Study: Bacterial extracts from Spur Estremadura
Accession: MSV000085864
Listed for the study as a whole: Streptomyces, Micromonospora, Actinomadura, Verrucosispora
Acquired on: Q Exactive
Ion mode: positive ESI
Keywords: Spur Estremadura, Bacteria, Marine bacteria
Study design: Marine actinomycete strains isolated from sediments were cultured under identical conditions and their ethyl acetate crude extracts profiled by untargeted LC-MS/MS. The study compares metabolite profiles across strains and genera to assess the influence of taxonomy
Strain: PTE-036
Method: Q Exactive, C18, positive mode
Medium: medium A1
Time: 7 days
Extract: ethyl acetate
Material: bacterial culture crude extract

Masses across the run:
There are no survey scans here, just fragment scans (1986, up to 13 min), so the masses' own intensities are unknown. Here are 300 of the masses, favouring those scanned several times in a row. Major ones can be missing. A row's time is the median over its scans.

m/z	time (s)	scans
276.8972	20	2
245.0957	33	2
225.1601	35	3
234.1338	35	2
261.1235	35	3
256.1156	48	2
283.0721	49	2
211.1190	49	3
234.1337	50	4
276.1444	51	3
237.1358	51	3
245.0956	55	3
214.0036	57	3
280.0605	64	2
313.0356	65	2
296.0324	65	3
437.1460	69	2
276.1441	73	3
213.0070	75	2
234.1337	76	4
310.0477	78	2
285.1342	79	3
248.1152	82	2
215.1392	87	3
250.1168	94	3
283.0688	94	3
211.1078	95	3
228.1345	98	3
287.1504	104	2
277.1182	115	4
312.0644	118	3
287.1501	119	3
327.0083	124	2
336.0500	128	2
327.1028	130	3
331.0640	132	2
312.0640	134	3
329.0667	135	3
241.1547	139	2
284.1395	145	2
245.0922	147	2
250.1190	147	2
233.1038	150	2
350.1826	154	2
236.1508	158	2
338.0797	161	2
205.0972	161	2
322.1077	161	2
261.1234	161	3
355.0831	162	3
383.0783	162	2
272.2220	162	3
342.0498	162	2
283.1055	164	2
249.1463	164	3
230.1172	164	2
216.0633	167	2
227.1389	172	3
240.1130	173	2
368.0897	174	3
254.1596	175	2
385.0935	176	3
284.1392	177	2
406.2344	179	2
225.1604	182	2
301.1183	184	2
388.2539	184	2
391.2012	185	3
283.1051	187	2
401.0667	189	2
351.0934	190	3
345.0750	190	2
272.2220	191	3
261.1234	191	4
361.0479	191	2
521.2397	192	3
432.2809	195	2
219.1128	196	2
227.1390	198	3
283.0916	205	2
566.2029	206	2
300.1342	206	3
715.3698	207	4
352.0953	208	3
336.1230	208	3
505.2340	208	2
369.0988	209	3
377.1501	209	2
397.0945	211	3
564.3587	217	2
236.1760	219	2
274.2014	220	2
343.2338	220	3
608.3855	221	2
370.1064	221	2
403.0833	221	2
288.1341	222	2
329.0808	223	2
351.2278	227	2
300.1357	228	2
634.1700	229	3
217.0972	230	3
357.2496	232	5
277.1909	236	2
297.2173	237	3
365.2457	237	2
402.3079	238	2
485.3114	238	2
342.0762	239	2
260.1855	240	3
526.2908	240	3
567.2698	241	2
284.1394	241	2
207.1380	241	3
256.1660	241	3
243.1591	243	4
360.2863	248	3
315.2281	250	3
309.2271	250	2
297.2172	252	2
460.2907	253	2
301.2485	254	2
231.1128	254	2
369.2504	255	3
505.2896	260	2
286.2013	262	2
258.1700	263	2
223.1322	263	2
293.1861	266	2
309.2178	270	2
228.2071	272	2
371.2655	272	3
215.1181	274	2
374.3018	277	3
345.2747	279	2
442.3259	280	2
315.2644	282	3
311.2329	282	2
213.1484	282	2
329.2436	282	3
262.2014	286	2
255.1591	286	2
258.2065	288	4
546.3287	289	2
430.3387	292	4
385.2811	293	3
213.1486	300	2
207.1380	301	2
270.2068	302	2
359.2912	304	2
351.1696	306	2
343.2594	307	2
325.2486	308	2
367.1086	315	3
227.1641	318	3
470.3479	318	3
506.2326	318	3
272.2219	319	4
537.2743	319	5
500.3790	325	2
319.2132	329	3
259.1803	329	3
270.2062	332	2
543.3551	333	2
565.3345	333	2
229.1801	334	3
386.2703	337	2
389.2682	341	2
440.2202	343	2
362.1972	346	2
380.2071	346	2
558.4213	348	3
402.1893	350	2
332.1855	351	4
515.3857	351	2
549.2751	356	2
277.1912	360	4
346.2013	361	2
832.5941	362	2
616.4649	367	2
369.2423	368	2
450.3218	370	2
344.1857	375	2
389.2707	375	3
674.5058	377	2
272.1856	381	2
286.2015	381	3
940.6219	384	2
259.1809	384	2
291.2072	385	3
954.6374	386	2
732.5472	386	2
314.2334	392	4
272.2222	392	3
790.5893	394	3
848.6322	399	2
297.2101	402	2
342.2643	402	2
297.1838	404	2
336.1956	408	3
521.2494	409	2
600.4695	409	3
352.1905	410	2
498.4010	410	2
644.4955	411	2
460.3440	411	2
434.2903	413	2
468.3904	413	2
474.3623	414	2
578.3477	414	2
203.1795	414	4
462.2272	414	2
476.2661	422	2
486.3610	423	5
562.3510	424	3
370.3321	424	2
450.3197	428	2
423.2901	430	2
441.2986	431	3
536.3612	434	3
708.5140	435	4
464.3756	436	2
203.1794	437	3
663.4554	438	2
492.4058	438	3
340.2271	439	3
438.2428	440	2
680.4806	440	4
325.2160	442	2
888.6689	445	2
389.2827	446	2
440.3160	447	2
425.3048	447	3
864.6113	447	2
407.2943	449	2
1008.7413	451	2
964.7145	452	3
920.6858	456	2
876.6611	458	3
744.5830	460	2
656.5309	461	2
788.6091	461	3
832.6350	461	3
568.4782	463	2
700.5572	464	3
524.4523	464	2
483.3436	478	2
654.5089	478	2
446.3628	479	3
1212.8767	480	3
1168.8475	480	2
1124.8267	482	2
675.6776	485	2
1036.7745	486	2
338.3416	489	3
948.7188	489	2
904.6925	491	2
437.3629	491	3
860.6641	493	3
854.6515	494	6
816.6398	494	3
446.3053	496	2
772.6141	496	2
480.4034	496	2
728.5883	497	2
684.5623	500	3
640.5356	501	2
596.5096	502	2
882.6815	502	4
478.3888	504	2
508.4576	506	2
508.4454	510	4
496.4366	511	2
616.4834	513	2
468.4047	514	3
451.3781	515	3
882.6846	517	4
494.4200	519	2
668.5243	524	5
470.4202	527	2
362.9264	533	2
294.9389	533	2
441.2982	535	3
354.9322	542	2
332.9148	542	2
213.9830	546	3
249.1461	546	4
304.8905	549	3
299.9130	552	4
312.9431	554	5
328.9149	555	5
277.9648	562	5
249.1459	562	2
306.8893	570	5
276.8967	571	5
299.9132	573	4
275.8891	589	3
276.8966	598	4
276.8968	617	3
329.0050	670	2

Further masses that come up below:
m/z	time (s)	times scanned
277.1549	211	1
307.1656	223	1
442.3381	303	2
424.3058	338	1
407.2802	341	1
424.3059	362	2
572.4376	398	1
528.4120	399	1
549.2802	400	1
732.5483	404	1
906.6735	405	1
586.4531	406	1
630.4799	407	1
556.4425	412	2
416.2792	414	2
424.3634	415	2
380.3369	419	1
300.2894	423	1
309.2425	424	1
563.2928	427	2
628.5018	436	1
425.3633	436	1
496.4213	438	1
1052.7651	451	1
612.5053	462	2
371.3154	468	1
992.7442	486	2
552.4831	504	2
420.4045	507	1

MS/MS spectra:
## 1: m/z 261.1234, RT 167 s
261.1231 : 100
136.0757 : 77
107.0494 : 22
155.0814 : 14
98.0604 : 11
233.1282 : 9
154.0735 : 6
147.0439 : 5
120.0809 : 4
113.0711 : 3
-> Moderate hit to cyclo(tyrosyl-prolyl), O=C1C(Cc2ccc(O)cc2)N=C(O)C2CCCN12; C14H16N2O3 as [M+H]+. The formula is firmer than the structure. Compound class: Carboxylic acids and derivatives.
Assigned peaks:
261.1231 C14H17N2O3+ (precursor)
233.1282 C13H17N2O2+
155.0814 C7H11N2O2+
147.0439 C9H7O2+
136.0757 C8H10NO+
113.0711 C5H9N2O+
107.0494 C7H7O+
98.0604 C5H8NO+

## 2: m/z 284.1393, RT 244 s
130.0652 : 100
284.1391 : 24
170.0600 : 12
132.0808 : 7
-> cyclo(L-Trp-L-Pro), C16H17N3O2, [M+H]+, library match (level 2). SMILES O=C1NC(Cc2c[nH]c3ccccc23)C(=O)N2CCCC12.
Assigned peaks:
284.1391 C16H18N3O2+ (precursor)
170.0600 C11H8NO+
132.0808 C9H10N+
130.0652 C9H8N+ indolylmethyl (quinolinium)

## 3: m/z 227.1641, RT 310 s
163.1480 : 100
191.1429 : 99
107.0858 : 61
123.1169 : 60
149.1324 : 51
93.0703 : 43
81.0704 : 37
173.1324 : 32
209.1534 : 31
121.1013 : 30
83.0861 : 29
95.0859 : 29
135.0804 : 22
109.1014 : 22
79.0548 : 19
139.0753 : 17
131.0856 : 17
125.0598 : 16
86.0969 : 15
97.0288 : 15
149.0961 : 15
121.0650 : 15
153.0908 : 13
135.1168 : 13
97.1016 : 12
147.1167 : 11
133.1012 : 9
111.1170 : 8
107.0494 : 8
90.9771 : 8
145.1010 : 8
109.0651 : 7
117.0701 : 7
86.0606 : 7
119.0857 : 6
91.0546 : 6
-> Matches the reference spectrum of 2-(7-hydroxy-6-methyloctyl)-2H-furan-5-one. Formula C13H22O3, ion [M+H]+, structure CC(O)C(C)CCCCCC1C=CC(=O)O1.
Assigned peaks:
209.1534 C13H21O2+
191.1429 C13H19O+
173.1324 C13H17+
163.1480 C12H19+
153.0908 C9H13O2+
149.1324 C11H17+
149.0961 C10H13O+
147.1167 C11H15+
139.0753 C8H11O2+
135.1168 C10H15+
131.0856 C10H11+
125.0598 C7H9O2+
123.1169 C9H15+
121.1013 C9H13+
121.0650 C8H9O+
119.0857 C9H11+
111.1170 C8H15+
109.1014 C8H13+
109.0651 C7H9O+
107.0858 C8H11+
107.0494 C7H7O+
97.1016 C7H13+
97.0288 C5H5O2+
95.0859 C7H11+
93.0703 C7H9+
83.0861 C6H11+
81.0704 C6H9+
79.0548 C6H7+

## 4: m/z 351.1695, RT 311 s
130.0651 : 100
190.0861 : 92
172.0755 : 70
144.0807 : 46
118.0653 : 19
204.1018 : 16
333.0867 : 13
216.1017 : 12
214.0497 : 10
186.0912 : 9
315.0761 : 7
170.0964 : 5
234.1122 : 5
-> Tentatively OCCc1c(C(c2c[nH]c3ccccc23)C(O)CO)[nH]c2ccccc12 or a related isomer (C21H22N2O3, [M+H]+). (p = 0.50). Class: Indoles and derivatives.
Assigned peaks:
234.1122 C13H16NO3+
216.1017 C13H14NO2+
214.0497 C12H8NO3+
204.1018 C12H14NO2+
190.0861 C11H12NO2+
186.0912 C12H12NO+
172.0755 C11H10NO+
170.0964 C12H12N+
144.0807 C10H10N+
130.0651 C9H8N+
118.0653 C8H8N+
Candidates for C21H22N2O3 [M+H]+, with the chance of each:
OCCc1c(C(c2c[nH]c3ccccc23)C(O)CO)[nH]c2ccccc12, p=39%
5,5-bis(1H-indol-3-yl)pentane-1,2,3-triol, OCC(O)C(O)CC(c1c[nH]c2ccccc12)c1c[nH]c2ccccc12, p=14%
something else, p=47%

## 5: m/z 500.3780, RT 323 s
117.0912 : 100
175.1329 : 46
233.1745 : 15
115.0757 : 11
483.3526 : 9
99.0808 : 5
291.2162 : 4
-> Likely PPG (8), CC(O)COC(C)COC(C)COC(C)COC(C)COC(C)COC(C)COC(C)CO (C24H50O9, [M+NH4]+). (p = 0.77).
Assigned peaks:
483.3526 C24H51O9+
233.1745 C12H25O4+
175.1329 C9H19O3+
117.0912 C6H13O2+
115.0757 C6H11O2+
99.0808 C6H11O+
Candidates for C24H50O9 [M+NH4]+, with the chance of each:
PPG (8), CC(O)COC(C)COC(C)COC(C)COC(C)COC(C)COC(C)COC(C)CO, p=77%
OCCCOCCCOCCCOCCCOCCCOCCCOCCCOCCCO, p=5%
CC(O)COC(C)COC(C)COC(C)COCC(C)OCC(C)OCC(C)OCC(C)O, p=4%
something else, p=14%

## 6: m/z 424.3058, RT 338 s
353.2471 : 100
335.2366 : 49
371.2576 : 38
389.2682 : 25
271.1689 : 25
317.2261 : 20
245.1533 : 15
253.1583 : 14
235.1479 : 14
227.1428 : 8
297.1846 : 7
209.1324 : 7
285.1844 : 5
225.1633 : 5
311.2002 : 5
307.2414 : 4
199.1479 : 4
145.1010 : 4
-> [M+NH4]+ of C24H38O5; best candidate, uncertain: 7-Ketodeoxycholic acid, CC(CCC(=O)O)C1CCC2C3C(=O)CC4CC(O)CCC4(C)C3CC(O)C12C. (p = 0.66). Class: Steroids and steroid derivatives.
Assigned peaks:
389.2682 C24H37O4+
371.2576 C24H35O3+
353.2471 C24H33O2+
335.2366 C24H31O+
311.2002 C21H27O2+
307.2414 C23H31+
227.1428 C16H19O+
225.1633 C17H21+
209.1324 C16H17+
199.1479 C15H19+
145.1010 C11H13+
Candidates for C24H38O5 [M+NH4]+, with the chance of each:
7-Ketodeoxycholic acid, CC(CCC(=O)O)C1CCC2C3C(=O)CC4CC(O)CCC4(C)C3CC(O)C12C, p=66%
something else, p=34%

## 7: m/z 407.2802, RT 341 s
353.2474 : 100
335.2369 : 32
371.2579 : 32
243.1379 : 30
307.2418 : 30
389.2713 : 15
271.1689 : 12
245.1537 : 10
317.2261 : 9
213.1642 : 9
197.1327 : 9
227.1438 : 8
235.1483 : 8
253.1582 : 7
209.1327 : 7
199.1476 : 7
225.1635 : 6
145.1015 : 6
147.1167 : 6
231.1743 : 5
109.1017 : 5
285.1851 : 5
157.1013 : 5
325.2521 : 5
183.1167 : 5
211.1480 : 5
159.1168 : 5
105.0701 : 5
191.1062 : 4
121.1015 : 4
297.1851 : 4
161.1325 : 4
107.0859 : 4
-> Appears at about the same time as scan 6, and together they fit one molecule, C24H38O5, as [M+NH4]+ there and [M+H]+ here. Without that clue: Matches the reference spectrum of 3-alpha-7-beta-12-keto. Formula C24H38O5, ion [M+H]+, structure CC(CCC(=O)O)C1CCC2C3C(O)CC4CC(O)CCC4(C)C3CC(=O)C12C.
Assigned peaks:
371.2579 C24H35O3+
353.2474 C24H33O2+
335.2369 C24H31O+
325.2521 C23H33O+
317.2261 C24H29+
307.2418 C23H31+
245.1537 C16H21O2+
231.1743 C16H23O+
213.1642 C16H21+
211.1480 C16H19+
209.1327 C16H17+
199.1476 C15H19+
197.1327 C15H17+
191.1062 C12H15O2+
183.1167 C14H15+
161.1325 C12H17+
159.1168 C12H15+
157.1013 C12H13+
147.1167 C11H15+
145.1015 C11H13+
121.1015 C9H13+
109.1017 C8H13+
107.0859 C8H11+
105.0701 C8H9+

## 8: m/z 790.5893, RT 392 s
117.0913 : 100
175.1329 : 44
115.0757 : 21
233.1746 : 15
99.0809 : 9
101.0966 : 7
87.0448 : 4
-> Likely CC(O)COC(C)COC(C)COC(C)COC(C)COC(C)COC(C)COC(C)COC(C)COC(C)COC(C)COC(C)COC(C)CO (C39H80O14, [M+NH4]+). (p = 0.76). Class: Organooxygen compounds.
Assigned peaks:
233.1746 C12H25O4+
175.1329 C9H19O3+
117.0913 C6H13O2+
115.0757 C6H11O2+
101.0966 C6H13O+
99.0809 C6H11O+
87.0448 C4H7O2+
Candidates for C39H80O14 [M+NH4]+, with the chance of each:
CC(O)COC(C)COC(C)COC(C)COC(C)COC(C)COC(C)COC(C)COC(C)COC(C)COC(C)COC(C)COC(C)CO, p=76%
something else, p=24%

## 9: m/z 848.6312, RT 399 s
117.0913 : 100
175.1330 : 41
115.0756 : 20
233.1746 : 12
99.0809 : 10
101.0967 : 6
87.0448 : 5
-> Likely CC(O)COC(C)COC(C)COC(C)COC(C)COC(C)COC(C)COC(C)COC(C)COC(C)COC(C)COC(C)COC(C)COC(C)CO (C42H86O15, [M+NH4]+). (p = 0.78). Class: Organooxygen compounds.
Assigned peaks:
233.1746 C12H25O4+
175.1330 C9H19O3+
117.0913 C6H13O2+
115.0756 C6H11O2+
101.0967 C6H13O+
99.0809 C6H11O+
87.0448 C4H7O2+
Candidates for C42H86O15 [M+NH4]+, with the chance of each:
CC(O)COC(C)COC(C)COC(C)COC(C)COC(C)COC(C)COC(C)COC(C)COC(C)COC(C)COC(C)COC(C)COC(C)CO, p=78%
something else, p=22%

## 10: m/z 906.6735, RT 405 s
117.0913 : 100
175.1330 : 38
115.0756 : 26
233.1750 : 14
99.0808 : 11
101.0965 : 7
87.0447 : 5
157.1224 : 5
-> Likely CC(O)COC(C)COC(C)COC(C)COC(C)COC(C)COC(C)COC(C)COC(C)COC(C)COC(C)COC(C)COC(C)COC(C)COC(C)CO (C45H92O16, [M+NH4]+). (p = 0.77). Class: Organooxygen compounds.
Assigned peaks:
233.1750 C12H25O4+
175.1330 C9H19O3+
157.1224 C9H17O2+
117.0913 C6H13O2+
115.0756 C6H11O2+
101.0965 C6H13O+
99.0808 C6H11O+
87.0447 C4H7O2+
Candidates for C45H92O16 [M+NH4]+, with the chance of each:
CC(O)COC(C)COC(C)COC(C)COC(C)COC(C)COC(C)COC(C)COC(C)COC(C)COC(C)COC(C)COC(C)COC(C)COC(C)CO, p=77%
something else, p=23%

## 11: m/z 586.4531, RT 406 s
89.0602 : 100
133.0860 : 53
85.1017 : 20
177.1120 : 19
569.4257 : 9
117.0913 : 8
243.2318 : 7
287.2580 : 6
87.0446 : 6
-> Tentatively CCCCCCCCCCCOCCOCCOCCOCCOCCOCCOCCOCCOCCO or a related isomer (C29H60O10, [M+NH4]+). (p = 0.60). Class: Organooxygen compounds.
Assigned peaks:
569.4257 C29H61O10+
287.2580 C17H35O3+
243.2318 C15H31O2+
177.1120 C8H17O4+
133.0860 C6H13O3+
117.0913 C6H13O2+
89.0602 C4H9O2+
87.0446 C4H7O2+
85.1017 C6H13+

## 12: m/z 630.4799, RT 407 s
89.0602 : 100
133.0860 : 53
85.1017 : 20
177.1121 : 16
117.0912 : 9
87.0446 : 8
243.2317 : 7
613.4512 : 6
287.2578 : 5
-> Tentatively CCCCCCCCCCCOCCOCCOCCOCCOCCOCCOCCOCCOCCOCCO or a related isomer (C31H64O11, [M+NH4]+). (p = 0.58). Class: Organooxygen compounds.
Assigned peaks:
613.4512 C31H65O11+
287.2578 C17H35O3+
243.2317 C15H31O2+
177.1121 C8H17O4+
133.0860 C6H13O3+
117.0912 C6H13O2+
89.0602 C4H9O2+
87.0446 C4H7O2+
85.1017 C6H13+

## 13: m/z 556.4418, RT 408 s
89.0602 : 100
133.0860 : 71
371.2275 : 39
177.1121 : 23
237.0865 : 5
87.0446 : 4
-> [M+NH4]+ of C28H58O9; probably Octaethylene glycol monododecyl ether, CCCCCCCCCCCCOCCOCCOCCOCCOCCOCCOCCOCCO or a near isomer. (p = 0.74). Class: Organooxygen compounds.
Assigned peaks:
371.2275 C16H35O9+
177.1121 C8H17O4+
133.0860 C6H13O3+
89.0602 C4H9O2+
87.0446 C4H7O2+

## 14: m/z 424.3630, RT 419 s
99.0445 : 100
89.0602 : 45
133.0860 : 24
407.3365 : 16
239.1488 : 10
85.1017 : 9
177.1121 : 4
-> [M+NH4]+ of C22H46O6; probably Laureth-5, CCCCCCCCCCCCOCCOCCOCCOCCOCCO or a near isomer. (p = 0.77). Class: Organooxygen compounds.
Assigned peaks:
407.3365 C22H47O6+
239.1488 C10H23O6+
99.0445 C5H7O2+
85.1017 C6H13+

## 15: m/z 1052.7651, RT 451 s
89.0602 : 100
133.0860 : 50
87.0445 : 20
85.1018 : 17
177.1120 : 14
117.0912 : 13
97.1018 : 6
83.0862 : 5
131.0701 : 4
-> Tentatively CCCCCCCCCCCCCCCCOCCOCCOCCOCCOCCOCCOCCOCCOCCOCCOCCOCCOCCOCCOCCOCCOCCOCCO or a related isomer (C52H106O19, [M+NH4]+). (p = 0.68).
Assigned peaks:
177.1120 C8H17O4+
133.0860 C6H13O3+
131.0701 C6H11O3+
117.0912 C6H13O2+
97.1018 C7H13+
89.0602 C4H9O2+
87.0445 C4H7O2+
85.1018 C6H13+
83.0862 C6H11+

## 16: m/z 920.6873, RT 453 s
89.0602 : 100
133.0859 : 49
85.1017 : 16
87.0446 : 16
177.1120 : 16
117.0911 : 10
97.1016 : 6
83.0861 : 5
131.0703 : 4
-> Tentatively CCCCCCCCCCCCCCCCOCCOCCOCCOCCOCCOCCOCCOCCOCCOCCOCCOCCOCCOCCOCCO or a related isomer (C46H94O16, [M+NH4]+). (p = 0.51).
Assigned peaks:
177.1120 C8H17O4+
133.0859 C6H13O3+
131.0703 C6H11O3+
117.0911 C6H13O2+
97.1016 C7H13+
89.0602 C4H9O2+
87.0446 C4H7O2+
85.1017 C6H13+
83.0861 C6H11+
Candidates for C46H94O16 [M+NH4]+, with the chance of each:
CCCCCCCCCCCCCCCCOCCOCCOCCOCCOCCOCCOCCOCCOCCOCCOCCOCCOCCOCCOCCO, p=37%
something else, p=63%

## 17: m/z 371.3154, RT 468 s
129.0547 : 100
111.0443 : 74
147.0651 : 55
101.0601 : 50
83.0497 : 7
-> Neutral formula C22H42O4 ([M+H]+); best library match Di(2-ethylhexyl) adipate, SMILES CCCCC(CC)COC(=O)CCCCC(=O)OCC(CC)CCCC. Stereochemistry is not determined. Belongs to Fatty Acyls.
Assigned peaks:
147.0651 C6H11O4+
129.0547 C6H9O3+
111.0443 C6H7O2+
101.0601 C5H9O2+
83.0497 C5H7O+

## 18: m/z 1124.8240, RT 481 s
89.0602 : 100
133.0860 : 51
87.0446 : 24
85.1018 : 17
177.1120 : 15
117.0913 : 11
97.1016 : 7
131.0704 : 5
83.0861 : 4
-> Tentatively CCCCCCCCCCCCCCCCCCOCCOCCOCCOCCOCCOCCOCCOCCOCCOCCOCCOCCOCCOCCOCCOCCOCCOCCOCCO or a related isomer (C56H114O20, [M+NH4]+). (p = 0.51).
Assigned peaks:
177.1120 C8H17O4+
133.0860 C6H13O3+
131.0704 C6H11O3+
117.0913 C6H13O2+
97.1016 C7H13+
89.0602 C4H9O2+
87.0446 C4H7O2+
85.1018 C6H13+
83.0861 C6H11+
Candidates for C56H114O20 [M+NH4]+, with the chance of each:
CCCCCCCCCCCCCCCCCCOCCOCCOCCOCCOCCOCCOCCOCCOCCOCCOCCOCCOCCOCCOCCOCCOCCOCCOCCO, p=41%
something else, p=59%

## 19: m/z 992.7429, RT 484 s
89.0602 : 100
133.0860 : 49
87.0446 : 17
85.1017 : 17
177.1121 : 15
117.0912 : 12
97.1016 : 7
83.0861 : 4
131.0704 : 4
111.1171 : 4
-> Tentatively CCCCCCCCCCCCCCCCCCOCCOCCOCCOCCOCCOCCOCCOCCOCCOCCOCCOCCOCCOCCOCCOCCO or a related isomer (C50H102O17, [M+NH4]+). (p = 0.53).
Assigned peaks:
177.1121 C8H17O4+
133.0860 C6H13O3+
131.0704 C6H11O3+
117.0912 C6H13O2+
111.1171 C8H15+
97.1016 C7H13+
89.0602 C4H9O2+
87.0446 C4H7O2+
85.1017 C6H13+
83.0861 C6H11+

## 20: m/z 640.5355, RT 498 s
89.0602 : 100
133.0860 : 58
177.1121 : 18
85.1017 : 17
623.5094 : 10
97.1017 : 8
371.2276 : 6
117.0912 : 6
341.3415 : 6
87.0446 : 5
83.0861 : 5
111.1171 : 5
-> Tentatively CCCCCCCCCCCCCCCCCCOCCOCCOCCOCCOCCOCCOCCOCCO or a related isomer (C34H70O9, [M+NH4]+). (p = 0.63). Class: Organooxygen compounds.
Assigned peaks:
623.5094 C34H71O9+
371.2276 C16H35O9+
341.3415 C22H45O2+
117.0912 C6H13O2+
111.1171 C8H15+
97.1017 C7H13+
87.0446 C4H7O2+
85.1017 C6H13+
83.0861 C6H11+

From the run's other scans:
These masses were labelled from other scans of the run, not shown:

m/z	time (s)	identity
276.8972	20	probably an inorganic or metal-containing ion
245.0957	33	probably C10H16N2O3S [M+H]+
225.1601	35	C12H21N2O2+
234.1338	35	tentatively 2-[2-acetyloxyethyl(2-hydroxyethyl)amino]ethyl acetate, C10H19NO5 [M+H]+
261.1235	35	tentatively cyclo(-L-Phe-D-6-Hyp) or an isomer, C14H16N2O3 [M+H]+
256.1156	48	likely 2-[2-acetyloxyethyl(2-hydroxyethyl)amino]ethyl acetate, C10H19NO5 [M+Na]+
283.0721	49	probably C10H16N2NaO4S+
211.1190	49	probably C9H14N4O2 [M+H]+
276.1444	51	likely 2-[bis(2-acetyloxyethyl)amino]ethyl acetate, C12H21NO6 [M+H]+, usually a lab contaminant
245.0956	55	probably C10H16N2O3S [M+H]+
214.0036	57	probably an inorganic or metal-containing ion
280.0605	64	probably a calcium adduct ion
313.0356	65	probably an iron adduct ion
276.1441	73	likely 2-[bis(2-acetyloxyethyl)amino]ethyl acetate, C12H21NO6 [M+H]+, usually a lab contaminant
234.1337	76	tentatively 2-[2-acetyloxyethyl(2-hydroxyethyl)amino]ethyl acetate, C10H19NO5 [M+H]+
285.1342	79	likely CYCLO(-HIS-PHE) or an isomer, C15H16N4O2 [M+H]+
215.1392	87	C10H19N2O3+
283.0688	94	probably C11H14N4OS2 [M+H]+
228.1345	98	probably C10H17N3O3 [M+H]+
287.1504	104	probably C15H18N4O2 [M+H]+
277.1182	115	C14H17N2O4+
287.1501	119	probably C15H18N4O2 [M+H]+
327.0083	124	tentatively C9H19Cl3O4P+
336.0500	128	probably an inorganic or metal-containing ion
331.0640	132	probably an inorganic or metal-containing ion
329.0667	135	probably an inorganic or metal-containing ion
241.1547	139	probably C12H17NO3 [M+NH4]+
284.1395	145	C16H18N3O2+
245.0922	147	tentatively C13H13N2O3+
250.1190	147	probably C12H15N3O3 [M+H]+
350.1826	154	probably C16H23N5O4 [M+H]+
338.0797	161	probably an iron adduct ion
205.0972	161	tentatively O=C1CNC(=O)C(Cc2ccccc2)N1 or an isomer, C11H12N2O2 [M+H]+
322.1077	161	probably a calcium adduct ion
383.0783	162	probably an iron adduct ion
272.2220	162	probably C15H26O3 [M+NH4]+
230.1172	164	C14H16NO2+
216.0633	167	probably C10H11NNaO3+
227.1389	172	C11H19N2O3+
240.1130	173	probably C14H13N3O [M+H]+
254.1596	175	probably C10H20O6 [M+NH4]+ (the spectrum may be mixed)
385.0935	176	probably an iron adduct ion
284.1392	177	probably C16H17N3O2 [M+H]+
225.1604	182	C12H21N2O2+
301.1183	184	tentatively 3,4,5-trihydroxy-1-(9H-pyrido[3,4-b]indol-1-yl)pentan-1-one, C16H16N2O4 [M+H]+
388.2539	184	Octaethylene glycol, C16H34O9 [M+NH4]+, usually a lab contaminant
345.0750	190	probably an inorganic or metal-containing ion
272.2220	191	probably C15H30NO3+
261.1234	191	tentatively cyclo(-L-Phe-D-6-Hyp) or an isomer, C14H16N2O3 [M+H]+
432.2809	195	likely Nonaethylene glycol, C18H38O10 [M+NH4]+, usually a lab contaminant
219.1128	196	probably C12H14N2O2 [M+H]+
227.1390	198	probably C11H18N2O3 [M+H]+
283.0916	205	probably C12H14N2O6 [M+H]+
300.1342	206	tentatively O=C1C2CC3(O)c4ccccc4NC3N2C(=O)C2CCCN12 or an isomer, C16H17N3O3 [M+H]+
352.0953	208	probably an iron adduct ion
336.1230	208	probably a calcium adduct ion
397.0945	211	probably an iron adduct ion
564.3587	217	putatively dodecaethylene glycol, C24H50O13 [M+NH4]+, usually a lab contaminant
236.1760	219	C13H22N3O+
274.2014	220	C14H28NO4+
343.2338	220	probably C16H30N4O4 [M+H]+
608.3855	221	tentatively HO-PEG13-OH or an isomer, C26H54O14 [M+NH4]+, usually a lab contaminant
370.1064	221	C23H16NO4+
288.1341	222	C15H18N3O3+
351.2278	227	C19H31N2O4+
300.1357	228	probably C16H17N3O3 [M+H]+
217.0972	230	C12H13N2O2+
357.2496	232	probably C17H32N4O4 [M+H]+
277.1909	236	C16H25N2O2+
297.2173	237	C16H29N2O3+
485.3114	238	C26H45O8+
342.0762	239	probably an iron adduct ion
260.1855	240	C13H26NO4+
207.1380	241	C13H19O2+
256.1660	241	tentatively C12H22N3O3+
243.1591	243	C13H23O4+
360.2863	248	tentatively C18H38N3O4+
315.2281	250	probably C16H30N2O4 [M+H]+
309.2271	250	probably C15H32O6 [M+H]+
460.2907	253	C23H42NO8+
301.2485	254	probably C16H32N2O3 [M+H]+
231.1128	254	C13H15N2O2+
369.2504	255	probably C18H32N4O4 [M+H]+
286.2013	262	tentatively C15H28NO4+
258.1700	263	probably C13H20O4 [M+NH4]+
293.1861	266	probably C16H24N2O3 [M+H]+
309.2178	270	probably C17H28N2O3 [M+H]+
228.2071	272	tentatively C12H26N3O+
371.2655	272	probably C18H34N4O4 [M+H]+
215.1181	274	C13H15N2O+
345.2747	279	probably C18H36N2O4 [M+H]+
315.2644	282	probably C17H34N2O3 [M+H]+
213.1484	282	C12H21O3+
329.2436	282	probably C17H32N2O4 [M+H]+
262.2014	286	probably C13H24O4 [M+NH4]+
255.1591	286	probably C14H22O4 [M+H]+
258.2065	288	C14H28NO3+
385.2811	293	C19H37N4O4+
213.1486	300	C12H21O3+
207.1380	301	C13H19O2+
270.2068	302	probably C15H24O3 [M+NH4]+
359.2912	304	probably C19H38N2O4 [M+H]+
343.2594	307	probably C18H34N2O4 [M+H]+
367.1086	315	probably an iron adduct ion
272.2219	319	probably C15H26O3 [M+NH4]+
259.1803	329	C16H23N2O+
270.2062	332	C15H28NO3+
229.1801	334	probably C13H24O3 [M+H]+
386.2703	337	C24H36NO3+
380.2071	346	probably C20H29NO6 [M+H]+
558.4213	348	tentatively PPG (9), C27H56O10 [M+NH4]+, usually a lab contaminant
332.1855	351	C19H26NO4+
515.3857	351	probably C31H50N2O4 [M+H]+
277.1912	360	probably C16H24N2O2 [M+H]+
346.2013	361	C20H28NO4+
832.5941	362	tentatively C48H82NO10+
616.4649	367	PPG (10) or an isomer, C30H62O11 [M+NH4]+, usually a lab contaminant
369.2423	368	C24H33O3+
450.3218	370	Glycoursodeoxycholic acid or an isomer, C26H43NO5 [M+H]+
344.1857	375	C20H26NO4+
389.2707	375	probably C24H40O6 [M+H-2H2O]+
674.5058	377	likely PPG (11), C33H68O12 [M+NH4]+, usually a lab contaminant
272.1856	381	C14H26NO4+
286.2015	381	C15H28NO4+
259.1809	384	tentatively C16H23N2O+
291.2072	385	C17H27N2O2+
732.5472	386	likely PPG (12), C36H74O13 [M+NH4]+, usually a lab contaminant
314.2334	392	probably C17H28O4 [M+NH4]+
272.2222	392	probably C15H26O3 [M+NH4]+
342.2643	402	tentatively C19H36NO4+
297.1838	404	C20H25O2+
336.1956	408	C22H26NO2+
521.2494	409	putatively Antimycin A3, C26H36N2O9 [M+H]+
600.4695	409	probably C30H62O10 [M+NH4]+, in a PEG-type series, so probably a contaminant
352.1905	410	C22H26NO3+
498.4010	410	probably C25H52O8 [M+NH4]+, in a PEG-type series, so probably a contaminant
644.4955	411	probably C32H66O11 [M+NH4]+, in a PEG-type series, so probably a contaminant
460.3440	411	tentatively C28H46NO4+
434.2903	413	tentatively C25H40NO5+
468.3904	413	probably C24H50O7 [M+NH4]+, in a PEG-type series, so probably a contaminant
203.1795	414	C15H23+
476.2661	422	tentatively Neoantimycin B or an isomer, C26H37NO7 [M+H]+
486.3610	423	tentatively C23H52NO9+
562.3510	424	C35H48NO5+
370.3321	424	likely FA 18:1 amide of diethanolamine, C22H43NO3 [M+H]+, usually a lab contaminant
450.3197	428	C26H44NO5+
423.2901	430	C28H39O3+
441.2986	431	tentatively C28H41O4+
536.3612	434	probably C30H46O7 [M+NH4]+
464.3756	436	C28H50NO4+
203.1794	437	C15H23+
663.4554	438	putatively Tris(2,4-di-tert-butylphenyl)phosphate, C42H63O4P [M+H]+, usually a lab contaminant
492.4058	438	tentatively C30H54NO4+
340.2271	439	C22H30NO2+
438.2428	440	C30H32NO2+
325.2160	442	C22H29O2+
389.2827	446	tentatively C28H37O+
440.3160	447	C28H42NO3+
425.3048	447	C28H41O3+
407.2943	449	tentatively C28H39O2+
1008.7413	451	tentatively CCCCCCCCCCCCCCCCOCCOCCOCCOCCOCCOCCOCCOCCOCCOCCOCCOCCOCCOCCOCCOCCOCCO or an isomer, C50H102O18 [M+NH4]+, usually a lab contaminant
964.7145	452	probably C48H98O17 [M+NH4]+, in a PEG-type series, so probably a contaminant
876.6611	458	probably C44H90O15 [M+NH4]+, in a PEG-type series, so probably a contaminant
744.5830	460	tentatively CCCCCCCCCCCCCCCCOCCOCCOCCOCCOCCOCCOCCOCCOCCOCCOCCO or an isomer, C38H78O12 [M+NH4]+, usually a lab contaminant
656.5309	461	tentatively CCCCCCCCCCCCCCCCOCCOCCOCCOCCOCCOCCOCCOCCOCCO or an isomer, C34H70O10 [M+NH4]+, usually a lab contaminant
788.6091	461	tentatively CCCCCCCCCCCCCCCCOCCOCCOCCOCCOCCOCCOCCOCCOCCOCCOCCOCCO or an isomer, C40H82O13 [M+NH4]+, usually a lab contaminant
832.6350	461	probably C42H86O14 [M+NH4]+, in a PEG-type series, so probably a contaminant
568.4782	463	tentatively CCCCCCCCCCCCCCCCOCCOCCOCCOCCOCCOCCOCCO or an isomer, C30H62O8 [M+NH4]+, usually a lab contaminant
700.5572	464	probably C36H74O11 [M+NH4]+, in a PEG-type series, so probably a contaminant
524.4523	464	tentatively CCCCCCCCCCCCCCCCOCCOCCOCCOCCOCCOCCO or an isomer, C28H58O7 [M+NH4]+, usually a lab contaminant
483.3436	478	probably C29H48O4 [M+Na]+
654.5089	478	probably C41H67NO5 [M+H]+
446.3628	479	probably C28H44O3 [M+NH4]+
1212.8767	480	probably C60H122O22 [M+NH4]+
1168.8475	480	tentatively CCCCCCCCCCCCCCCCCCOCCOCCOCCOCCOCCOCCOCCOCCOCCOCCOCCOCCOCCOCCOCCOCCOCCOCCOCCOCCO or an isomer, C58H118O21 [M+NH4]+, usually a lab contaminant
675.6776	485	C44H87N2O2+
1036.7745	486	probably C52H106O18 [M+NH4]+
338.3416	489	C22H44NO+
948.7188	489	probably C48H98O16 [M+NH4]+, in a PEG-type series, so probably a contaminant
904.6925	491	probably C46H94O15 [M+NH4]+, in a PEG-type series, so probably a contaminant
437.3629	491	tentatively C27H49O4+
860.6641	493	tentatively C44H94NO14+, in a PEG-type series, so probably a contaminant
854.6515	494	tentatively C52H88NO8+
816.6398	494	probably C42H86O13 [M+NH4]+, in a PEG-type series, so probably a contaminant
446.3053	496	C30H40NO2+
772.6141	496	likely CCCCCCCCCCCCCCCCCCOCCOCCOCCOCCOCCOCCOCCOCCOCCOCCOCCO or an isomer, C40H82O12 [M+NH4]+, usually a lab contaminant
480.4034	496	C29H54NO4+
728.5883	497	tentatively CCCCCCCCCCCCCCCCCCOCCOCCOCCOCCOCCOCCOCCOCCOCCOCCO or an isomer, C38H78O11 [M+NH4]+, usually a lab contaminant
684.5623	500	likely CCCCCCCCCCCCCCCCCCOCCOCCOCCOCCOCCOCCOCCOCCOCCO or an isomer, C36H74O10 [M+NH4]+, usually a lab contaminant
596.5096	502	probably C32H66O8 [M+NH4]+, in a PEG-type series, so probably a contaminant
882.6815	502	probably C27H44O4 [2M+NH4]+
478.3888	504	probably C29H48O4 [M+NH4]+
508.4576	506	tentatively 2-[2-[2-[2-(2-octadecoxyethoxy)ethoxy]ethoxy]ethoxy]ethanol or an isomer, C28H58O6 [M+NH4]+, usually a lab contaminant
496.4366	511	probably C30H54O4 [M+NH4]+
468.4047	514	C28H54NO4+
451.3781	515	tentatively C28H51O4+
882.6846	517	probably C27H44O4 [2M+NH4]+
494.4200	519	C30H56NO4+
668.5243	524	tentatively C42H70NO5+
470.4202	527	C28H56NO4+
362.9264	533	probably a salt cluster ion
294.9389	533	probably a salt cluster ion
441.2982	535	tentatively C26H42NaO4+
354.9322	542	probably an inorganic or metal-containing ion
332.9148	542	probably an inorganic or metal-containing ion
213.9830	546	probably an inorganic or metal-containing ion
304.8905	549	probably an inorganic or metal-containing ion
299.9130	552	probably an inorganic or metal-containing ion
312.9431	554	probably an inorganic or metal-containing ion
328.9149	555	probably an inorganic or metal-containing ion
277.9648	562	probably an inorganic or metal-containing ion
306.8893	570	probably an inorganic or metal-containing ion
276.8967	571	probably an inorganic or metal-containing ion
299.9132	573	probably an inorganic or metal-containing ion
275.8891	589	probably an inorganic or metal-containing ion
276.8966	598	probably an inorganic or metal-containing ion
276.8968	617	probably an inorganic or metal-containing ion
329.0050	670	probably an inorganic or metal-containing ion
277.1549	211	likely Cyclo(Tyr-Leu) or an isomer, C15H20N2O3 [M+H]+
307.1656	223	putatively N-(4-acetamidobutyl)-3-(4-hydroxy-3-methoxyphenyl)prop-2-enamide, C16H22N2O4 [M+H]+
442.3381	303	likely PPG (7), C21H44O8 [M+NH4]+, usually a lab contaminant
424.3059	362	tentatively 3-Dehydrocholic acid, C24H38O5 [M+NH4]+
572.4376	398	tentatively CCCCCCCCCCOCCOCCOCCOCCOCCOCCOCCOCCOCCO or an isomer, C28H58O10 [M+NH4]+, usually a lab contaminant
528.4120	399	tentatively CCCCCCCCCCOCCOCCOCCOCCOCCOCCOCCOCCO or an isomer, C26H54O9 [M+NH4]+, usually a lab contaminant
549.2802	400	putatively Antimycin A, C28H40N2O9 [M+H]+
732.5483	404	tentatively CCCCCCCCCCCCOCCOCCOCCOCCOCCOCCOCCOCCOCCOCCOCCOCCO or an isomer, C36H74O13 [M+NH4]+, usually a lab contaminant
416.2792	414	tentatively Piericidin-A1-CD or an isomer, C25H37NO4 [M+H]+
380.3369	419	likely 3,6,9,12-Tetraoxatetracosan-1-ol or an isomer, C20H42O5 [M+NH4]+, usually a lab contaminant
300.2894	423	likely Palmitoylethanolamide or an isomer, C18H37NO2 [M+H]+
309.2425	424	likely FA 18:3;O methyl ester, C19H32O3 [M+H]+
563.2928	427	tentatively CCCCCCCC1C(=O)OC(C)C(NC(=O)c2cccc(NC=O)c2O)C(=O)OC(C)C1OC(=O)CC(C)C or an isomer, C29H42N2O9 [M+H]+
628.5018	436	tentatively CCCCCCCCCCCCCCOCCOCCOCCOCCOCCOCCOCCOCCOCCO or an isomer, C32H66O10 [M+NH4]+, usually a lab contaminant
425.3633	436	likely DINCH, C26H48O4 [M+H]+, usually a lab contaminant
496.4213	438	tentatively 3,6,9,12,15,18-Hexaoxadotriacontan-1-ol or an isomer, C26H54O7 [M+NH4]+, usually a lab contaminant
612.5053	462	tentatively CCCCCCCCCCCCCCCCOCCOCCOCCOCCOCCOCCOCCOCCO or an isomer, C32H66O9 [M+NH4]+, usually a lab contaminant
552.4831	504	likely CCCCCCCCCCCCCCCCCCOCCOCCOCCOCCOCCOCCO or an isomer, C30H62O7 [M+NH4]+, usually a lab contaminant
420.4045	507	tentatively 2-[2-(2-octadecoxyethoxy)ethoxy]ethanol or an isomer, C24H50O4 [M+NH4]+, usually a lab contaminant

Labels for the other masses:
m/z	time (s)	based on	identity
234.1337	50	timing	probably [M+H]+ of the molecule that gives 256.1156 (C10H19NO5)
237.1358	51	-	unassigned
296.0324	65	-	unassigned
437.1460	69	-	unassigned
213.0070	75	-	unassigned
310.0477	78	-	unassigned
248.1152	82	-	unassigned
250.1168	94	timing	probably [M+Na]+ of the molecule that gives 228.1345 (C10H17N3O3)
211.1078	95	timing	probably [M+H-NH3]+ of the molecule that gives 228.1345 (C10H17N3O3)
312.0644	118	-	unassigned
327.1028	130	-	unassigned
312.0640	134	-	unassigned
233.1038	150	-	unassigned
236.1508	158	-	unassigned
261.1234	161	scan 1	tentatively cyclo(tyrosyl-prolyl) or an isomer, C14H16N2O3 [M+H]+
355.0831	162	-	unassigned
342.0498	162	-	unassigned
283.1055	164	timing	probably [M+Na]+ of the molecule that gives 261.1234 (tentatively cyclo(tyrosyl-prolyl) or an isomer)
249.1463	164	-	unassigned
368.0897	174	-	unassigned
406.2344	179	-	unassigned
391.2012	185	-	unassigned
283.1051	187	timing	probably [M+Na]+ of the molecule that gives 261.1234 (tentatively cyclo(-L-Phe-D-6-Hyp) or an isomer)
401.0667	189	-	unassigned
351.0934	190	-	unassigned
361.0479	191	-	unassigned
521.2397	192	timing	probably [2M+H]+ of the molecule that gives 261.1234 (tentatively cyclo(-L-Phe-D-6-Hyp) or an isomer)
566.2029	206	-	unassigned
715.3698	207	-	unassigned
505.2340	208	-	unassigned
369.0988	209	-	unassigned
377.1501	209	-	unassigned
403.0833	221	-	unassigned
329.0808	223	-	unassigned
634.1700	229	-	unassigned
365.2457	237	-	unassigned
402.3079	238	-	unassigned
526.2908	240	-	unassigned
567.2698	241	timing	probably [2M+H]+ of the molecule that gives 284.1394 (putatively cyclo(L-Trp-L-Pro))
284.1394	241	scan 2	putatively cyclo(L-Trp-L-Pro), C16H17N3O2 [M+H]+
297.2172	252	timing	probably [M+H-H2O]+ of the molecule that gives 315.2281 (C16H30N2O4)
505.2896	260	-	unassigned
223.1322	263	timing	probably [M+H-H2O]+ of the molecule that gives 258.1700 (C13H20O4)
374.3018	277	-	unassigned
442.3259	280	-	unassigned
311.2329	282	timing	probably [M+H-H2O]+ of the molecule that gives 329.2436 (C17H32N2O4)
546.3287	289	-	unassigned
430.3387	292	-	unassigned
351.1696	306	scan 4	tentatively OCCc1c(C(c2c[nH]c3ccccc23)C(O)CO)[nH]c2ccccc12 or an isomer, C21H22N2O3 [M+H]+
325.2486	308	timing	probably [M+H-H2O]+ of the molecule that gives 343.2594 (C18H34N2O4)
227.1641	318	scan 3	putatively 2-(7-hydroxy-6-methyloctyl)-2H-furan-5-one, C13H22O3 [M+H]+
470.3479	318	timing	probably [2M+NH4]+ of the molecule that gives 227.1641 (putatively 2-(7-hydroxy-6-methyloctyl)-2H-furan-5-one)
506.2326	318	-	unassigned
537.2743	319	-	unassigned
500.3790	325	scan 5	likely PPG (8), C24H50O9 [M+NH4]+, usually a lab contaminant
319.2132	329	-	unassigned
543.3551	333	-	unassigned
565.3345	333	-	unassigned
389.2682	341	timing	probably [M+H-H2O]+ of the molecule that gives 407.2802 (putatively 3-alpha-7-beta-12-keto)
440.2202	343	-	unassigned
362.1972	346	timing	probably [M+H-H2O]+ of the molecule that gives 380.2071 (C20H29NO6)
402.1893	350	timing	probably [M+Na]+ of the molecule that gives 380.2071 (C20H29NO6)
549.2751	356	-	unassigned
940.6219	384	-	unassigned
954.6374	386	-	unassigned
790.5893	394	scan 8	likely CC(O)COC(C)COC(C)COC(C)COC(C)COC(C)COC(C)COC(C)COC(C)COC(C)COC(C)COC(C)COC(C)CO, C39H80O14 [M+NH4]+, usually a lab contaminant
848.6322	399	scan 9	likely CC(O)COC(C)COC(C)COC(C)COC(C)COC(C)COC(C)COC(C)COC(C)COC(C)COC(C)COC(C)COC(C)COC(C)CO, C42H86O15 [M+NH4]+, usually a lab contaminant
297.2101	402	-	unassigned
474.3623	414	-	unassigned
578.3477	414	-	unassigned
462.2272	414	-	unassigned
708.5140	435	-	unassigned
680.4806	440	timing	probably [M+NH4]+ of the molecule that gives 663.4554 (putatively Tris(2,4-di-tert-butylphenyl)phosphate), usually a lab contaminant
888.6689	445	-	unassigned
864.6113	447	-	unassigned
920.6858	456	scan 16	tentatively CCCCCCCCCCCCCCCCOCCOCCOCCOCCOCCOCCOCCOCCOCCOCCOCCOCCOCCOCCOCCO or an isomer, C46H94O16 [M+NH4]+, usually a lab contaminant
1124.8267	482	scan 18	tentatively CCCCCCCCCCCCCCCCCCOCCOCCOCCOCCOCCOCCOCCOCCOCCOCCOCCOCCOCCOCCOCCOCCOCCOCCOCCO or an isomer, C56H114O20 [M+NH4]+, usually a lab contaminant
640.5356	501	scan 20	tentatively CCCCCCCCCCCCCCCCCCOCCOCCOCCOCCOCCOCCOCCOCCO or an isomer, C34H70O9 [M+NH4]+, usually a lab contaminant
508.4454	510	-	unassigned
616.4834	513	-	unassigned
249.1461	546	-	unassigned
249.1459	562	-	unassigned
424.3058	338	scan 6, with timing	tentatively 7-Ketodeoxycholic acid, C24H38O5 [M+NH4]+, though it may just be [M+NH4]+ of the molecule that gives 407.2802 (putatively 3-alpha-7-beta-12-keto)
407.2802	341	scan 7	putatively 3-alpha-7-beta-12-keto, C24H38O5 [M+H]+
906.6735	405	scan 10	likely CC(O)COC(C)COC(C)COC(C)COC(C)COC(C)COC(C)COC(C)COC(C)COC(C)COC(C)COC(C)COC(C)COC(C)COC(C)CO, C45H92O16 [M+NH4]+, usually a lab contaminant
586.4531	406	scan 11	tentatively CCCCCCCCCCCOCCOCCOCCOCCOCCOCCOCCOCCOCCO or an isomer, C29H60O10 [M+NH4]+, usually a lab contaminant
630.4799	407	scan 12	tentatively CCCCCCCCCCCOCCOCCOCCOCCOCCOCCOCCOCCOCCOCCO or an isomer, C31H64O11 [M+NH4]+, usually a lab contaminant
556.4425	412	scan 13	likely Octaethylene glycol monododecyl ether or an isomer, C28H58O9 [M+NH4]+, usually a lab contaminant
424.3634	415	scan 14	likely Laureth-5 or an isomer, C22H46O6 [M+NH4]+, usually a lab contaminant
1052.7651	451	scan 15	tentatively CCCCCCCCCCCCCCCCOCCOCCOCCOCCOCCOCCOCCOCCOCCOCCOCCOCCOCCOCCOCCOCCOCCOCCO or an isomer, C52H106O19 [M+NH4]+, usually a lab contaminant
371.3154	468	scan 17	putatively Di(2-ethylhexyl) adipate, C22H42O4 [M+H]+, usually a lab contaminant
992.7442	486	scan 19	tentatively CCCCCCCCCCCCCCCCCCOCCOCCOCCOCCOCCOCCOCCOCCOCCOCCOCCOCCOCCOCCOCCOCCO or an isomer, C50H102O17 [M+NH4]+, usually a lab contaminant

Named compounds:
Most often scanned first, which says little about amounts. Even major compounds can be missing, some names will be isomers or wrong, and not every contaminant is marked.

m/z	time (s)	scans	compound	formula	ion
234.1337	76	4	tentatively 2-[2-acetyloxyethyl(2-hydroxyethyl)amino]ethyl acetate	C10H19NO5	[M+H]+
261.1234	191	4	tentatively cyclo(-L-Phe-D-6-Hyp) or an isomer	C14H16N2O3	[M+H]+
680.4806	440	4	putatively Tris(2,4-di-tert-butylphenyl)phosphate, usually a lab contaminant	C42H63O4P	probably [M+NH4]+
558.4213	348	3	tentatively PPG (9), usually a lab contaminant	C27H56O10	[M+NH4]+
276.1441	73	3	likely 2-[bis(2-acetyloxyethyl)amino]ethyl acetate, usually a lab contaminant	C12H21NO6	[M+H]+
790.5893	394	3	likely CC(O)COC(C)COC(C)COC(C)COC(C)COC(C)COC(C)COC(C)COC(C)COC(C)COC(C)COC(C)COC(C)CO, usually a lab contaminant	C39H80O14	[M+NH4]+
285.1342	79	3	likely CYCLO(-HIS-PHE) or an isomer	C15H16N4O2	[M+H]+
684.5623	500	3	likely CCCCCCCCCCCCCCCCCCOCCOCCOCCOCCOCCOCCOCCOCCOCCO or an isomer, usually a lab contaminant	C36H74O10	[M+NH4]+
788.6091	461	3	tentatively CCCCCCCCCCCCCCCCOCCOCCOCCOCCOCCOCCOCCOCCOCCOCCOCCOCCO or an isomer, usually a lab contaminant	C40H82O13	[M+NH4]+
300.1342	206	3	tentatively O=C1C2CC3(O)c4ccccc4NC3N2C(=O)C2CCCN12 or an isomer	C16H17N3O3	[M+H]+
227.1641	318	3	putatively 2-(7-hydroxy-6-methyloctyl)-2H-furan-5-one	C13H22O3	[M+H]+
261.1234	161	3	tentatively cyclo(tyrosyl-prolyl) or an isomer	C14H16N2O3	[M+H]+
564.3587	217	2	putatively dodecaethylene glycol, usually a lab contaminant	C24H50O13	[M+NH4]+
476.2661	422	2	tentatively Neoantimycin B or an isomer	C26H37NO7	[M+H]+
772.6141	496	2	likely CCCCCCCCCCCCCCCCCCOCCOCCOCCOCCOCCOCCOCCOCCOCCOCCOCCO or an isomer, usually a lab contaminant	C40H82O12	[M+NH4]+
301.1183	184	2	tentatively 3,4,5-trihydroxy-1-(9H-pyrido[3,4-b]indol-1-yl)pentan-1-one	C16H16N2O4	[M+H]+
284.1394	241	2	putatively cyclo(L-Trp-L-Pro)	C16H17N3O2	[M+H]+
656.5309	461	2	tentatively CCCCCCCCCCCCCCCCOCCOCCOCCOCCOCCOCCOCCOCCOCCO or an isomer, usually a lab contaminant	C34H70O10	[M+NH4]+
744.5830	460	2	tentatively CCCCCCCCCCCCCCCCOCCOCCOCCOCCOCCOCCOCCOCCOCCOCCOCCO or an isomer, usually a lab contaminant	C38H78O12	[M+NH4]+
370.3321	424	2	likely FA 18:1 amide of diethanolamine, usually a lab contaminant	C22H43NO3	[M+H]+
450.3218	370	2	Glycoursodeoxycholic acid or an isomer	C26H43NO5	[M+H]+
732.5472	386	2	likely PPG (12), usually a lab contaminant	C36H74O13	[M+NH4]+
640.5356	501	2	tentatively CCCCCCCCCCCCCCCCCCOCCOCCOCCOCCOCCOCCOCCOCCO or an isomer, usually a lab contaminant	C34H70O9	[M+NH4]+
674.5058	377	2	likely PPG (11), usually a lab contaminant	C33H68O12	[M+NH4]+
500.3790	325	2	likely PPG (8), usually a lab contaminant	C24H50O9	[M+NH4]+
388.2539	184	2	Octaethylene glycol, usually a lab contaminant	C16H34O9	[M+NH4]+
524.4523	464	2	tentatively CCCCCCCCCCCCCCCCOCCOCCOCCOCCOCCOCCO or an isomer, usually a lab contaminant	C28H58O7	[M+NH4]+
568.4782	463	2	tentatively CCCCCCCCCCCCCCCCOCCOCCOCCOCCOCCOCCOCCO or an isomer, usually a lab contaminant	C30H62O8	[M+NH4]+
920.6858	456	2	tentatively CCCCCCCCCCCCCCCCOCCOCCOCCOCCOCCOCCOCCOCCOCCOCCOCCOCCOCCOCCOCCO or an isomer, usually a lab contaminant	C46H94O16	[M+NH4]+
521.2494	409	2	putatively Antimycin A3	C26H36N2O9	[M+H]+
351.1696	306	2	tentatively OCCc1c(C(c2c[nH]c3ccccc23)C(O)CO)[nH]c2ccccc12 or an isomer	C21H22N2O3	[M+H]+
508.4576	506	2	tentatively 2-[2-[2-[2-(2-octadecoxyethoxy)ethoxy]ethoxy]ethoxy]ethanol or an isomer, usually a lab contaminant	C28H58O6	[M+NH4]+
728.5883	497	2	tentatively CCCCCCCCCCCCCCCCCCOCCOCCOCCOCCOCCOCCOCCOCCOCCOCCO or an isomer, usually a lab contaminant	C38H78O11	[M+NH4]+
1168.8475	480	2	tentatively CCCCCCCCCCCCCCCCCCOCCOCCOCCOCCOCCOCCOCCOCCOCCOCCOCCOCCOCCOCCOCCOCCOCCOCCOCCOCCO or an isomer, usually a lab contaminant	C58H118O21	[M+NH4]+
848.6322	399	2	likely CC(O)COC(C)COC(C)COC(C)COC(C)COC(C)COC(C)COC(C)COC(C)COC(C)COC(C)COC(C)COC(C)COC(C)CO, usually a lab contaminant	C42H86O15	[M+NH4]+
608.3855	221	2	tentatively HO-PEG13-OH or an isomer, usually a lab contaminant	C26H54O14	[M+NH4]+
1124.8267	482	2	tentatively CCCCCCCCCCCCCCCCCCOCCOCCOCCOCCOCCOCCOCCOCCOCCOCCOCCOCCOCCOCCOCCOCCOCCOCCOCCO or an isomer, usually a lab contaminant	C56H114O20	[M+NH4]+
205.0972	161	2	tentatively O=C1CNC(=O)C(Cc2ccccc2)N1 or an isomer	C11H12N2O2	[M+H]+
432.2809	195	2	likely Nonaethylene glycol, usually a lab contaminant	C18H38O10	[M+NH4]+
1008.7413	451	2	tentatively CCCCCCCCCCCCCCCCOCCOCCOCCOCCOCCOCCOCCOCCOCCOCCOCCOCCOCCOCCOCCOCCOCCO or an isomer, usually a lab contaminant	C50H102O18	[M+NH4]+
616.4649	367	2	PPG (10) or an isomer, usually a lab contaminant	C30H62O11	[M+NH4]+
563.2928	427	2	tentatively CCCCCCCC1C(=O)OC(C)C(NC(=O)c2cccc(NC=O)c2O)C(=O)OC(C)C1OC(=O)CC(C)C or an isomer	C29H42N2O9	[M+H]+
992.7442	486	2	tentatively CCCCCCCCCCCCCCCCCCOCCOCCOCCOCCOCCOCCOCCOCCOCCOCCOCCOCCOCCOCCOCCOCCO or an isomer, usually a lab contaminant	C50H102O17	[M+NH4]+
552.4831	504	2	likely CCCCCCCCCCCCCCCCCCOCCOCCOCCOCCOCCOCCO or an isomer, usually a lab contaminant	C30H62O7	[M+NH4]+
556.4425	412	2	likely Octaethylene glycol monododecyl ether or an isomer, usually a lab contaminant	C28H58O9	[M+NH4]+
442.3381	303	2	likely PPG (7), usually a lab contaminant	C21H44O8	[M+NH4]+
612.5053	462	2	tentatively CCCCCCCCCCCCCCCCOCCOCCOCCOCCOCCOCCOCCOCCO or an isomer, usually a lab contaminant	C32H66O9	[M+NH4]+
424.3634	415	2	likely Laureth-5 or an isomer, usually a lab contaminant	C22H46O6	[M+NH4]+
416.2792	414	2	tentatively Piericidin-A1-CD or an isomer	C25H37NO4	[M+H]+
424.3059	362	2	tentatively 3-Dehydrocholic acid	C24H38O5	[M+NH4]+
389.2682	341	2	putatively 3-alpha-7-beta-12-keto	C24H38O5	probably [M+H-H2O]+
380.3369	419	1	likely 3,6,9,12-Tetraoxatetracosan-1-ol or an isomer, usually a lab contaminant	C20H42O5	[M+NH4]+
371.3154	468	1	putatively Di(2-ethylhexyl) adipate, usually a lab contaminant	C22H42O4	[M+H]+
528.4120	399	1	tentatively CCCCCCCCCCOCCOCCOCCOCCOCCOCCOCCOCCO or an isomer, usually a lab contaminant	C26H54O9	[M+NH4]+
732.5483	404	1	tentatively CCCCCCCCCCCCOCCOCCOCCOCCOCCOCCOCCOCCOCCOCCOCCOCCO or an isomer, usually a lab contaminant	C36H74O13	[M+NH4]+
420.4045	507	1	tentatively 2-[2-(2-octadecoxyethoxy)ethoxy]ethanol or an isomer, usually a lab contaminant	C24H50O4	[M+NH4]+
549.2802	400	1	putatively Antimycin A	C28H40N2O9	[M+H]+
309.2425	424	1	likely FA 18:3;O methyl ester	C19H32O3	[M+H]+
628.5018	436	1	tentatively CCCCCCCCCCCCCCOCCOCCOCCOCCOCCOCCOCCOCCOCCO or an isomer, usually a lab contaminant	C32H66O10	[M+NH4]+
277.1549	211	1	likely Cyclo(Tyr-Leu) or an isomer	C15H20N2O3	[M+H]+
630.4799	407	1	tentatively CCCCCCCCCCCOCCOCCOCCOCCOCCOCCOCCOCCOCCOCCO or an isomer, usually a lab contaminant	C31H64O11	[M+NH4]+
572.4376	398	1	tentatively CCCCCCCCCCOCCOCCOCCOCCOCCOCCOCCOCCOCCO or an isomer, usually a lab contaminant	C28H58O10	[M+NH4]+
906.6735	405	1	likely CC(O)COC(C)COC(C)COC(C)COC(C)COC(C)COC(C)COC(C)COC(C)COC(C)COC(C)COC(C)COC(C)COC(C)COC(C)CO, usually a lab contaminant	C45H92O16	[M+NH4]+
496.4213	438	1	tentatively 3,6,9,12,15,18-Hexaoxadotriacontan-1-ol or an isomer, usually a lab contaminant	C26H54O7	[M+NH4]+
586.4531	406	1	tentatively CCCCCCCCCCCOCCOCCOCCOCCOCCOCCOCCOCCOCCO or an isomer, usually a lab contaminant	C29H60O10	[M+NH4]+
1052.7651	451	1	tentatively CCCCCCCCCCCCCCCCOCCOCCOCCOCCOCCOCCOCCOCCOCCOCCOCCOCCOCCOCCOCCOCCOCCOCCO or an isomer, usually a lab contaminant	C52H106O19	[M+NH4]+
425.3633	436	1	likely DINCH, usually a lab contaminant	C26H48O4	[M+H]+
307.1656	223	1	putatively N-(4-acetamidobutyl)-3-(4-hydroxy-3-methoxyphenyl)prop-2-enamide	C16H22N2O4	[M+H]+
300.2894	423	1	likely Palmitoylethanolamide or an isomer	C18H37NO2	[M+H]+